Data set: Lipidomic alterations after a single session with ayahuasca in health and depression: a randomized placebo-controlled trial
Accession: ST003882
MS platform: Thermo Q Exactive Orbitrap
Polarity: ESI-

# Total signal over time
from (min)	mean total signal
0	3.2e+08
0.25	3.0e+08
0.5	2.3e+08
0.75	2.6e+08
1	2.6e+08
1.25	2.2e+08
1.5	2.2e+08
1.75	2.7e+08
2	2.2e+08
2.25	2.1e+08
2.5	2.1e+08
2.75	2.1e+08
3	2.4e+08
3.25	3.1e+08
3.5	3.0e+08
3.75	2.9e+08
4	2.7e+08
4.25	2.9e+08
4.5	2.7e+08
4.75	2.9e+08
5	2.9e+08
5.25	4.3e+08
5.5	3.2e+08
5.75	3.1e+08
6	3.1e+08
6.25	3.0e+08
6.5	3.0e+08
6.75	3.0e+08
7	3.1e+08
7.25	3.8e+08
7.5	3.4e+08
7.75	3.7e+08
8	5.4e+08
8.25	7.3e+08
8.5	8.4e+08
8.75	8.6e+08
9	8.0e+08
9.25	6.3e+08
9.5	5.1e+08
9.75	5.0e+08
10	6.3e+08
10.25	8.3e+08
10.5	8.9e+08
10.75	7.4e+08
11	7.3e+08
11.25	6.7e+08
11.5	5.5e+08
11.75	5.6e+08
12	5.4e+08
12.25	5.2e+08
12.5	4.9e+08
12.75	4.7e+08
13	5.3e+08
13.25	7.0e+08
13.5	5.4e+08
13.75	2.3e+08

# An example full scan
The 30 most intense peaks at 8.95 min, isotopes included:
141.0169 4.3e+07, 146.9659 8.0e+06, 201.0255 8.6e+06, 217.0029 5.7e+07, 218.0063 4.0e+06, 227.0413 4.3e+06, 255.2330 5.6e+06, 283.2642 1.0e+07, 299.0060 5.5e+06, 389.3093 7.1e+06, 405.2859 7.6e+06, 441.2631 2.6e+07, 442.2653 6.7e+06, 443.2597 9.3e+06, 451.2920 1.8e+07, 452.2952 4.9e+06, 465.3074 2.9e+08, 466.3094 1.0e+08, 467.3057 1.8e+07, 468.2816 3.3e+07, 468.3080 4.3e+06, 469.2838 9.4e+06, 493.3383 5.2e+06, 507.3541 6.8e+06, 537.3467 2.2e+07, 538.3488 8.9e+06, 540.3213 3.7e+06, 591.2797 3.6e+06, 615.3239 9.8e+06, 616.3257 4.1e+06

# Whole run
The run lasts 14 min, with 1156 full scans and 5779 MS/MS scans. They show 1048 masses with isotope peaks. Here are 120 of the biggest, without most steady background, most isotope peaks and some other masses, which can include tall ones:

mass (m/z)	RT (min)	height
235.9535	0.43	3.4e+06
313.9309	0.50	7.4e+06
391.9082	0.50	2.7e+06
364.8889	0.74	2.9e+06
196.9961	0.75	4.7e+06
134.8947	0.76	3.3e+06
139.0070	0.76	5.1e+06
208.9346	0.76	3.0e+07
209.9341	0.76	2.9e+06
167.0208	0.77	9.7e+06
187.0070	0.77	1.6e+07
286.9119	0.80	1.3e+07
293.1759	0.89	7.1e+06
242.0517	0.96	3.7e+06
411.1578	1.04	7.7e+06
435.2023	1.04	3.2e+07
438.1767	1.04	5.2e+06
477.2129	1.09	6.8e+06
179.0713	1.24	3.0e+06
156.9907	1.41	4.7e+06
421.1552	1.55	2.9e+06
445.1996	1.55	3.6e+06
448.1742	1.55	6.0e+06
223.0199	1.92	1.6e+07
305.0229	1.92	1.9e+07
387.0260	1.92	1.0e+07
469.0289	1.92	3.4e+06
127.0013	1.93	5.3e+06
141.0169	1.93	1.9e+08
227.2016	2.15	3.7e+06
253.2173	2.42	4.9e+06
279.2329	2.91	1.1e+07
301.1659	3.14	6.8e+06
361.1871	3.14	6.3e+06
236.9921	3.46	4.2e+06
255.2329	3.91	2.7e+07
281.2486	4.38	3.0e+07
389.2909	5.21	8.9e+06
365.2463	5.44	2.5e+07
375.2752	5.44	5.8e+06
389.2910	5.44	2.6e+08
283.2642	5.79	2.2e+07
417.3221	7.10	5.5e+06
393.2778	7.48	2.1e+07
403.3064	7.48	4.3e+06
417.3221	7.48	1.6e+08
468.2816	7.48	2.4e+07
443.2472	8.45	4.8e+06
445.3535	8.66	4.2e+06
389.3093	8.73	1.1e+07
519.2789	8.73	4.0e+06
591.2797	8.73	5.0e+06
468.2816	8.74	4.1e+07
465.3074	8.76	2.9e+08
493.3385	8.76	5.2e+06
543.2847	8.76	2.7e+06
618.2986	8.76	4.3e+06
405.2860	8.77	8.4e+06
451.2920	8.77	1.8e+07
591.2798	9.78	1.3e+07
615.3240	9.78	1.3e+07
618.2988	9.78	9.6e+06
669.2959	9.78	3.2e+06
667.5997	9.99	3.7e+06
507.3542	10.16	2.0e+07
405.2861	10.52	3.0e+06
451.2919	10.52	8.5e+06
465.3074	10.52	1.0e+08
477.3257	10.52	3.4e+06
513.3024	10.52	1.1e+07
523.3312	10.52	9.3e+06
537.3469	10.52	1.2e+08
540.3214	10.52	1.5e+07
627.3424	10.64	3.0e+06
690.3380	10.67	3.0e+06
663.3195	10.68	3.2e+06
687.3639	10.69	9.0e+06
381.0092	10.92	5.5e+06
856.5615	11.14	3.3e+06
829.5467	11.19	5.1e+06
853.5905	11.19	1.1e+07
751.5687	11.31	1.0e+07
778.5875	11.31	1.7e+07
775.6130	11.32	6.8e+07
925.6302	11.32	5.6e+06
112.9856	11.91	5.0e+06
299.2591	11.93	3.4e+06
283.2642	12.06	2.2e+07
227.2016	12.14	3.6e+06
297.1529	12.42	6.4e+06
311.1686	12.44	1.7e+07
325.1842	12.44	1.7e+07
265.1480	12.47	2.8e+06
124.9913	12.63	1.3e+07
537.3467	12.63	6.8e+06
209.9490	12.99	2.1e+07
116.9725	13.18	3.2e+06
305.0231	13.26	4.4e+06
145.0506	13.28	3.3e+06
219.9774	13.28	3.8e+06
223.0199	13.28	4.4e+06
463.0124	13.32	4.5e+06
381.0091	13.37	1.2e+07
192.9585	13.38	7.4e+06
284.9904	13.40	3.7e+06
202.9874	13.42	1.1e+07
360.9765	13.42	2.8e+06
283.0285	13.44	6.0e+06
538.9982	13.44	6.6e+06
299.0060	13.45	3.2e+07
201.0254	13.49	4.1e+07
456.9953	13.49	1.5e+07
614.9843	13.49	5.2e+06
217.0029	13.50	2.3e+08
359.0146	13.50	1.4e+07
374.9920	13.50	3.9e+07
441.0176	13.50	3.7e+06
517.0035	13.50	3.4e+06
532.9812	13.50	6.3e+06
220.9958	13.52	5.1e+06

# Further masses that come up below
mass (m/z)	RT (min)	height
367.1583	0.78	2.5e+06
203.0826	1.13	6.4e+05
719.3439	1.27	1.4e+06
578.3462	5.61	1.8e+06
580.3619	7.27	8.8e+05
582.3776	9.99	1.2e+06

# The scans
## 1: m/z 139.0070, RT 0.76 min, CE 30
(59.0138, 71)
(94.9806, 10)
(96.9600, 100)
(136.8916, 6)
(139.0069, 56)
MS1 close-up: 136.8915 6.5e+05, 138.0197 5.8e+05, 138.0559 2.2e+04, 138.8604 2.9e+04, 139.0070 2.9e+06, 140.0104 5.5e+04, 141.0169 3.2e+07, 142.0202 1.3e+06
Assigned product ions: 96.9600 HO4S-, 94.9806 CH3O3S-, 59.0138 C2H3O2-. Ion C3H7O4S-, likely [M-H]- of C3H8O4S; structure open.

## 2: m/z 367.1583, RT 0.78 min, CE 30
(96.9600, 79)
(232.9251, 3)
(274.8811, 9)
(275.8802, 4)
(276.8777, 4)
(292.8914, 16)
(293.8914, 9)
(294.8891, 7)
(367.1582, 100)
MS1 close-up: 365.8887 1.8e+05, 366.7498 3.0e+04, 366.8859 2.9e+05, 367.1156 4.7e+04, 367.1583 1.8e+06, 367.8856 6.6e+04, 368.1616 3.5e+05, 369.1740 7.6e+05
[M-H]- of C19H28O5S, probably dehydroepiandrosterone sulfate, CC12CCC3C(CC=C4CC(OS(=O)(=O)O)CCC43C)C1CCC2=O. Likely class: Steroids and steroid derivatives.
Chance of each structure for C19H28O5S [M-H]-:
  dehydroepiandrosterone sulfate, CC12CCC3C(CC=C4CC(OS(=O)(=O)O)CCC43C)C1CCC2=O, p=70%
  CC1CC2C(CC=C3CC(OS(=O)(=O)O)CCC32C)C2CCC(=O)C12, p=7%
  something else, p=23%

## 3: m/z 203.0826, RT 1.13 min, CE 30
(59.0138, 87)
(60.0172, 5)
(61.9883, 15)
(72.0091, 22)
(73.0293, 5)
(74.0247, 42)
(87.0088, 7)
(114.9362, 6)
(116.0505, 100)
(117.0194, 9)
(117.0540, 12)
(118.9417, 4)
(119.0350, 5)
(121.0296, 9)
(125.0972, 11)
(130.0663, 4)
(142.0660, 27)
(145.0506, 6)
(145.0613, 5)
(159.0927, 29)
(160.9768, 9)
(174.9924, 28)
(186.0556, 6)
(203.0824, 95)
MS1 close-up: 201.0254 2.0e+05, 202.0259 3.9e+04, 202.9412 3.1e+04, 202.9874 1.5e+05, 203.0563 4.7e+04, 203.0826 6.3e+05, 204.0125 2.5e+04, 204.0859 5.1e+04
The precursor loses CO2 (carbon dioxide) to 159.0927. Diagnostic: 74.0247 glycinate. C11H12N2O2, [M-H]-: Tryptophan or an isomer (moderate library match). c1[nH]c2ccccc2c1CC(N)C(=O)O. Class: Indoles and derivatives.

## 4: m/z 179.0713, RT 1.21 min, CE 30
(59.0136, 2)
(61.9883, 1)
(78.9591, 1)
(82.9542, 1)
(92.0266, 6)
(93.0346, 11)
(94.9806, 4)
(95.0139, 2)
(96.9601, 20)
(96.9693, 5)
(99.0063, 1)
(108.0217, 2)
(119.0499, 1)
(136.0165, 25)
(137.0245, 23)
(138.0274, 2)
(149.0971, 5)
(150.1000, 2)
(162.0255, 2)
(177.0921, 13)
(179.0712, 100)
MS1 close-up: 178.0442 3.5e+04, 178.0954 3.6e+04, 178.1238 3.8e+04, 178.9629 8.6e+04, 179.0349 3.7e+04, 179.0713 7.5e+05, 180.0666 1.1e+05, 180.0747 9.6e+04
Precursor loses C3H6 to 137.0245. [M-H]- of C10H12O3; a weak lead is Propylparaben, CCCOC(=O)c1ccc(O)cc1 or something close to it. Likely class: Benzene and substituted derivatives.
Chance of each structure for C10H12O3 [M-H]-:
  Propylparaben, CCCOC(=O)c1ccc(O)cc1, p=46%
  Propyl 2-furanacrylate, CCCOC(=O)C=Cc1ccco1, p=29%
  Isopropylparaben, CC(C)OC(=O)c1ccc(O)cc1, p=16%
  something else, p=9%

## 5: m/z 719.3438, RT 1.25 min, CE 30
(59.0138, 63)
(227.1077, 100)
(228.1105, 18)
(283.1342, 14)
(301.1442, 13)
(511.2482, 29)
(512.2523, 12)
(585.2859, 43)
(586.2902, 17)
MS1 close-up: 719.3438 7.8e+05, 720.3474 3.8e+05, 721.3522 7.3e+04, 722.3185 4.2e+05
Assigned product ions: 227.1077 C15H15O2-, 59.0138 C2H3O2-. Tentatively CC(C)(c1ccc(OCC(O)CO)cc1)c1ccc(OCC(O)COc2ccc(C(C)(C)c3ccc(OCC(O)CO)cc3)cc2)cc1 (C39H48O9, [M+CH3COO]-).
Chance of each structure for C39H48O9 [M+CH3COO]-:
  CC(C)(c1ccc(OCC(O)CO)cc1)c1ccc(OCC(O)COc2ccc(C(C)(C)c3ccc(OCC(O)CO)cc3)cc2)cc1, p=56%
  something else, p=44%

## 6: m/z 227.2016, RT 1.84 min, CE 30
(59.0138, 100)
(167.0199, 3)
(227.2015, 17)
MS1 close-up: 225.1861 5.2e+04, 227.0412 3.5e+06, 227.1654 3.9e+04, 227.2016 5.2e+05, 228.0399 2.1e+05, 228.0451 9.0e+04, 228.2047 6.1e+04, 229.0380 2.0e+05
Ion C14H27O2-, likely [M-H]- of C14H28O2; structure open. Likely class: Fatty Acyls.
Chance of each structure for C14H28O2 [M-H]-:
  Dodecyl acetate, CCCCCCCCCCCCOC(C)=O, p=45%
  something else, p=55%

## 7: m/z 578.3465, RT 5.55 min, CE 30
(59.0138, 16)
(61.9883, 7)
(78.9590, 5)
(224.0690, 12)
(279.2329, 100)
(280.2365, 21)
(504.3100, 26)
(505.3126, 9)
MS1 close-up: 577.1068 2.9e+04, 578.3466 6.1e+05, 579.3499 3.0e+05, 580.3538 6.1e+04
Assigned ions: 504.3100 C25H47NO7P-, 279.2329 C18H31O2-, 224.0690 C7H15NO5P-, 78.9590 O3P-, 59.0138 C2H3O2-. A weak lead: LPC 18:2, C26H50NO7P, [M+CH3COO]-.

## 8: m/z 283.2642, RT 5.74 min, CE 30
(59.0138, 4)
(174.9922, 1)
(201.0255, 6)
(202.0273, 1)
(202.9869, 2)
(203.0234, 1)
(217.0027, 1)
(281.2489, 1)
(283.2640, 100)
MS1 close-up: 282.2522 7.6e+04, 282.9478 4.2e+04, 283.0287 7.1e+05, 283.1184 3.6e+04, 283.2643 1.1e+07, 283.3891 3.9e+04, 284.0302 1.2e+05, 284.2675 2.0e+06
Ion C18H35O2-, likely [M-H]- of C18H36O2; structure open.

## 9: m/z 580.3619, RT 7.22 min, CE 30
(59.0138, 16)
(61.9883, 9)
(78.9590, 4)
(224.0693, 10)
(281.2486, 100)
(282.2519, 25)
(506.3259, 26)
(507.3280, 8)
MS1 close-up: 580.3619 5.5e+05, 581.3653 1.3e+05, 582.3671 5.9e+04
Assigned ions: 506.3259 C25H49NO7P-, 281.2486 C18H33O2-, 224.0693 C7H15NO5P-, 59.0138 C2H3O2-. A weak lead: LPC 18:1, C26H52NO7P, [M+CH3COO]-.

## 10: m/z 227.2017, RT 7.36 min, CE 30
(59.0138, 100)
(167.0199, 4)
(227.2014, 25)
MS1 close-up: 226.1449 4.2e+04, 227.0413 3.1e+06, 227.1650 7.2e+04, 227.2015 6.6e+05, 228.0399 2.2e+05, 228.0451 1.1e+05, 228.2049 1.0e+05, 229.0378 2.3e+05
Ion C14H27O2-, likely [M-H]- of C14H28O2; structure open.
Chance of each structure for C14H28O2 [M-H]-:
  Dodecyl acetate, CCCCCCCCCCCCOC(C)=O, p=45%
  something else, p=55%

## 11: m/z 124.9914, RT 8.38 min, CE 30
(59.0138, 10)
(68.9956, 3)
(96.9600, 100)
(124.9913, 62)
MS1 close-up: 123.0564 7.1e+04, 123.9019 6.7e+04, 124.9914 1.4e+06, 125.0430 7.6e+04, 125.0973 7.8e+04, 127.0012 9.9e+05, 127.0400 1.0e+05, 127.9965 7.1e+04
Precursor loses C2H4 to 96.9600. Fragment formulas: 96.9600 HO4S-, 59.0138 C2H3O2-. [M-H]- of C2H6O4S, probably Ethyl sulfate, CCOS(=O)(=O)O. Likely class: Organic sulfuric acids and derivatives.
Chance of each structure for C2H6O4S [M-H]-:
  Ethyl sulfate, CCOS(=O)(=O)O, p=88%
  something else, p=12%

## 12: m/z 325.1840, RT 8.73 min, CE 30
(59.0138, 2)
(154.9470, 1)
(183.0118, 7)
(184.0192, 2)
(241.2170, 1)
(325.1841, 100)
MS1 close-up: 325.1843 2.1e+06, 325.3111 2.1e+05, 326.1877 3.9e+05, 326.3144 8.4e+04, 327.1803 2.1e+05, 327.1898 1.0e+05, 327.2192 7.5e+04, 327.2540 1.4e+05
Fragment formulas: 183.0118 C8H7O3S-, 59.0138 C2H3O2-. Ion C18H29O3S-, likely [M-H]- of C18H30O3S; structure open. Likely class: Benzene and substituted derivatives.
Chance of each structure for C18H30O3S [M-H]-:
  4-dodecan-3-ylbenzenesulfonic acid, CCCCCCCCCC(CC)c1ccc(S(=O)(=O)O)cc1, p=17%
  4-dodecan-2-ylbenzenesulfonic acid, CCCCCCCCCCC(C)c1ccc(S(=O)(=O)O)cc1, p=11%
  Dodecylbenzenesulfonic acid, CCCCCCCCCCCCc1ccc(S(=O)(=O)O)cc1, p=11%
  4-dodecan-4-ylbenzenesulfonic acid, CCCCCCCCC(CCC)c1ccc(S(=O)(=O)O)cc1, p=4%
  4-dodecan-5-ylbenzenesulfonic acid, CCCCCCCC(CCCC)c1ccc(S(=O)(=O)O)cc1, p=3%
  something else, p=54%

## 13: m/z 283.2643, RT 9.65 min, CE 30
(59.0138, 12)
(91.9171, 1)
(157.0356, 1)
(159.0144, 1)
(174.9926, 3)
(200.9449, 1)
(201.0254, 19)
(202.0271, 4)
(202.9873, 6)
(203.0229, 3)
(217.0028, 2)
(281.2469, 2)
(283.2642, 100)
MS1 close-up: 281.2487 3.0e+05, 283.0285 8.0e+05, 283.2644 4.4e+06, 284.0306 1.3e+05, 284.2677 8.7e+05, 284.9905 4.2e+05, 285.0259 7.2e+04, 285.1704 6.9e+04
Ion C18H35O2-, likely [M-H]- of C18H36O2; structure open.

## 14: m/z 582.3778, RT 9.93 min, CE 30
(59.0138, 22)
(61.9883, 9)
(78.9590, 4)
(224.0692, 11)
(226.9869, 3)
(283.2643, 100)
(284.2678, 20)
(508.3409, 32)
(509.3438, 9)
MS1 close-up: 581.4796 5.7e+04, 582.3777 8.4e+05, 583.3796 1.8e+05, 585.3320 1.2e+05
Peaks explained: 508.3409 C25H51NO7P-, 283.2643 C18H35O2-. C26H54NO7P, seen as [M+CH3COO]-: LPC 18:0.

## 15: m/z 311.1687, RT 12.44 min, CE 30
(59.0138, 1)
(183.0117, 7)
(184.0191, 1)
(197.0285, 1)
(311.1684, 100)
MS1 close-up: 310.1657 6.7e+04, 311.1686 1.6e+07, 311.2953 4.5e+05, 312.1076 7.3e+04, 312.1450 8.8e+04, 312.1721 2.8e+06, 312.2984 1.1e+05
Fragment formulas: 197.0285 C9H9O3S-, 183.0117 C8H7O3S-, 59.0138 C2H3O2-. Ion C17H27O3S-, likely [M-H]- of C17H28O3S; structure open. Likely class: Benzene and substituted derivatives.
Chance of each structure for C17H28O3S [M-H]-:
  4-undecan-3-ylbenzenesulfonic acid, CCCCCCCCC(CC)c1ccc(S(=O)(=O)O)cc1, p=13%
  4-undecan-6-ylbenzenesulfonic acid, CCCCCC(CCCCC)c1ccc(S(=O)(=O)O)cc1, p=11%
  C11-LAS, CCCCCCC(CCCC)c1ccc(S(=O)(=O)O)cc1, p=7%
  4-undecan-2-ylbenzenesulfonic acid, CCCCCCCCCC(C)c1ccc(S(=O)(=O)O)cc1, p=7%
  something else, p=62%

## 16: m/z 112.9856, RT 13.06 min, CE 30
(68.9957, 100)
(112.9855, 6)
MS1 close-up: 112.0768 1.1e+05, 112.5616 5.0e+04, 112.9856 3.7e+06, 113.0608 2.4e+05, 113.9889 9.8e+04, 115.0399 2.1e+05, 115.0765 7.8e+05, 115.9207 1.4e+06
Ion C2F3O2-, likely [M-H]- of C2HF3O2; structure open.
Chance of each structure for C2HF3O2 [M-H]-:
  Trifluoroacetic acid, O=C(O)C(F)(F)F, p=48%
  2,2-difluoro-2-hydroxyacetyl fluoride, O=C(F)C(O)(F)F, p=10%
  difluoromethyl carbonofluoridate, O=C(F)OC(F)F, p=5%
  something else, p=37%

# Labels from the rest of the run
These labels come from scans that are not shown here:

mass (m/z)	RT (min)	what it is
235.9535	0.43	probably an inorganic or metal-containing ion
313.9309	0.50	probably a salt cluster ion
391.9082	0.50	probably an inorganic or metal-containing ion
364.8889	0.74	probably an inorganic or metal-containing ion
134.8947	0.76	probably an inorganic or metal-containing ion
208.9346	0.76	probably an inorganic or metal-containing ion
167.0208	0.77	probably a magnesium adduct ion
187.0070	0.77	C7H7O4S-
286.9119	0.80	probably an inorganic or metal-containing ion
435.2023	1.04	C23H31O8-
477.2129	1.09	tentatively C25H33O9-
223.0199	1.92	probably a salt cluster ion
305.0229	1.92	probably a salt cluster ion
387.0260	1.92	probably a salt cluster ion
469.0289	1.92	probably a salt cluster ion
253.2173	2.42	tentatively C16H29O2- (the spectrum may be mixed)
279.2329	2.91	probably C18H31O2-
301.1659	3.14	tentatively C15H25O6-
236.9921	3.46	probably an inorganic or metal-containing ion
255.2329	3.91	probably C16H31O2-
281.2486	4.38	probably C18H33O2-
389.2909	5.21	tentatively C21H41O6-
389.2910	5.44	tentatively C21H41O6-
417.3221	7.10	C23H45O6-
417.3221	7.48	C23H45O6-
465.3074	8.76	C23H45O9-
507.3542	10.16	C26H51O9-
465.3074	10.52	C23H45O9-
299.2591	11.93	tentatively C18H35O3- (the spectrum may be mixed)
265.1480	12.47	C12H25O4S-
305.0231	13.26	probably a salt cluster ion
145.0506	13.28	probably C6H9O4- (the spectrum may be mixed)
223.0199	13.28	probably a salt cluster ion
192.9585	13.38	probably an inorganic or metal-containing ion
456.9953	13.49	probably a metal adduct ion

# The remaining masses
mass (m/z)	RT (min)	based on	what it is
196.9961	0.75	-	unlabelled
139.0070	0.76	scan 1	probably C3H8O4S [M-H]-
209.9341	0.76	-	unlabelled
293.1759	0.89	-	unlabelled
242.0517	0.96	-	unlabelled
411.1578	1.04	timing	probably [M+Cl]- of the molecule that gives 435.2023 (C21H28O6)
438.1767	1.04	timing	probably [M+NO3]- of the molecule that gives 435.2023 (C21H28O6)
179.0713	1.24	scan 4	tentatively Propylparaben or an isomer, C10H12O3 [M-H]-
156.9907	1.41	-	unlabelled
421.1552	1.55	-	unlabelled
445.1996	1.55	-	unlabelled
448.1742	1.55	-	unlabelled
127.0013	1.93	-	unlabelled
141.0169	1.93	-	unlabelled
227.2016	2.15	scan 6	probably C14H28O2 [M-H]-
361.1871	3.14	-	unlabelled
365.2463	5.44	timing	probably [M+Cl]- of the molecule that gives 389.2910 (tentatively C19H38O4)
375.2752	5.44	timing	probably [M+HCOO]- of the molecule that gives 389.2910 (tentatively C19H38O4)
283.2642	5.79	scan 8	probably C18H36O2 [M-H]-
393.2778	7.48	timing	probably [M+Cl]- of the molecule that gives 417.3221 (C21H42O4)
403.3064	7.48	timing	probably [M+HCOO]- of the molecule that gives 417.3221 (C21H42O4)
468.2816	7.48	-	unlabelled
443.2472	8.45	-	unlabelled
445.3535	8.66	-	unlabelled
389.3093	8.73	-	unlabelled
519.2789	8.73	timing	probably [M+CF3COO]- of the molecule that gives 465.3074 (C21H42O7)
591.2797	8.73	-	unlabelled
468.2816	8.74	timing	probably [M+NO3]- of the molecule that gives 465.3074 (C21H42O7)
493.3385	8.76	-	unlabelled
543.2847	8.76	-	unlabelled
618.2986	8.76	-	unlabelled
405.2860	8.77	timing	probably [M-H]- of the molecule that gives 465.3074 (C21H42O7)
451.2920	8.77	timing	probably [M+HCOO]- of the molecule that gives 465.3074 (C21H42O7)
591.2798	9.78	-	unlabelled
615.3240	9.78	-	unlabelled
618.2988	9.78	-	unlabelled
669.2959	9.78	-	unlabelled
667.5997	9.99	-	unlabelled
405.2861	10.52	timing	probably [M-H]- of the molecule that gives 465.3074 (C21H42O7)
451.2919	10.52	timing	probably [M+HCOO]- of the molecule that gives 465.3074 (C21H42O7)
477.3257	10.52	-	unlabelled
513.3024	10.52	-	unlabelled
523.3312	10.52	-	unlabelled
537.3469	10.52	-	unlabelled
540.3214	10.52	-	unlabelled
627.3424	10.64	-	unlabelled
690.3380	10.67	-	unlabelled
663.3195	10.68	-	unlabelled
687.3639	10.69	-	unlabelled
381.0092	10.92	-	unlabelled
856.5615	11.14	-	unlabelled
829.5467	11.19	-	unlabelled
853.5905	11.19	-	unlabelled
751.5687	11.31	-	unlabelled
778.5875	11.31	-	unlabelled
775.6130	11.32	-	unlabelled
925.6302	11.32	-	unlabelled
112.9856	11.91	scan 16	probably C2HF3O2 [M-H]-
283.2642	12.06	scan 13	probably C18H36O2 [M-H]-
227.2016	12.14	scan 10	probably C14H28O2 [M-H]-
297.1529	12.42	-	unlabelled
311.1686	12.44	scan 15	probably C17H28O3S [M-H]-
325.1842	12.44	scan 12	probably C18H30O3S [M-H]-
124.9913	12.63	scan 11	likely Ethyl sulfate, C2H6O4S [M-H]-
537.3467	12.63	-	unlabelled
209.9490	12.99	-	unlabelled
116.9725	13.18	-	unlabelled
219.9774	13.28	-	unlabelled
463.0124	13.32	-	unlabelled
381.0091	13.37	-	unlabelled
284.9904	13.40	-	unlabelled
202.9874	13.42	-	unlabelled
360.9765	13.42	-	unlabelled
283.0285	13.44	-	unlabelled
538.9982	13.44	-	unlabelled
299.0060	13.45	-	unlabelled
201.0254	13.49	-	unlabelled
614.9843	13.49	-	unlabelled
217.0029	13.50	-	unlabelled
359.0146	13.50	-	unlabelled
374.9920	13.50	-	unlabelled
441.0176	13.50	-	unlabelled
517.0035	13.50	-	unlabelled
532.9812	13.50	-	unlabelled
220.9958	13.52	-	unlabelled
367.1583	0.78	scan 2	likely dehydroepiandrosterone sulfate, C19H28O5S [M-H]-
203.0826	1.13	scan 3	tentatively Tryptophan or an isomer, C11H12N2O2 [M-H]-
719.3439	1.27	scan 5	tentatively CC(C)(c1ccc(OCC(O)CO)cc1)c1ccc(OCC(O)COc2ccc(C(C)(C)c3ccc(OCC(O)CO)cc3)cc2)cc1, C39H48O9 [M+CH3COO]-, usually a lab contaminant
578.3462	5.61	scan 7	tentatively LPC 18:2, C26H50NO7P [M+CH3COO]-
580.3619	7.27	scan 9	tentatively LPC 18:1, C26H52NO7P [M+CH3COO]-
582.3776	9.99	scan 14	putatively LPC 18:0, C26H54NO7P [M+CH3COO]-

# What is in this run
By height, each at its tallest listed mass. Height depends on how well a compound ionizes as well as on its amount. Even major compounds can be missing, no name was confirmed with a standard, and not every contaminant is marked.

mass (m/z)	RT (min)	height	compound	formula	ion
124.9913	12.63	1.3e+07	likely Ethyl sulfate	C2H6O4S	[M-H]-
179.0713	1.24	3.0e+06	tentatively Propylparaben or an isomer	C10H12O3	[M-H]-
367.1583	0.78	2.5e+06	likely dehydroepiandrosterone sulfate	C19H28O5S	[M-H]-
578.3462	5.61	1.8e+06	tentatively LPC 18:2	C26H50NO7P	[M+CH3COO]-
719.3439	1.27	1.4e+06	tentatively CC(C)(c1ccc(OCC(O)CO)cc1)c1ccc(OCC(O)COc2ccc(C(C)(C)c3ccc(OCC(O)CO)cc3)cc2)cc1, usually a lab contaminant	C39H48O9	[M+CH3COO]-
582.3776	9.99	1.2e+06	putatively LPC 18:0	C26H54NO7P	[M+CH3COO]-
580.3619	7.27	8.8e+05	tentatively LPC 18:1	C26H52NO7P	[M+CH3COO]-
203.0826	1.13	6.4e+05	tentatively Tryptophan or an isomer	C11H12N2O2	[M-H]-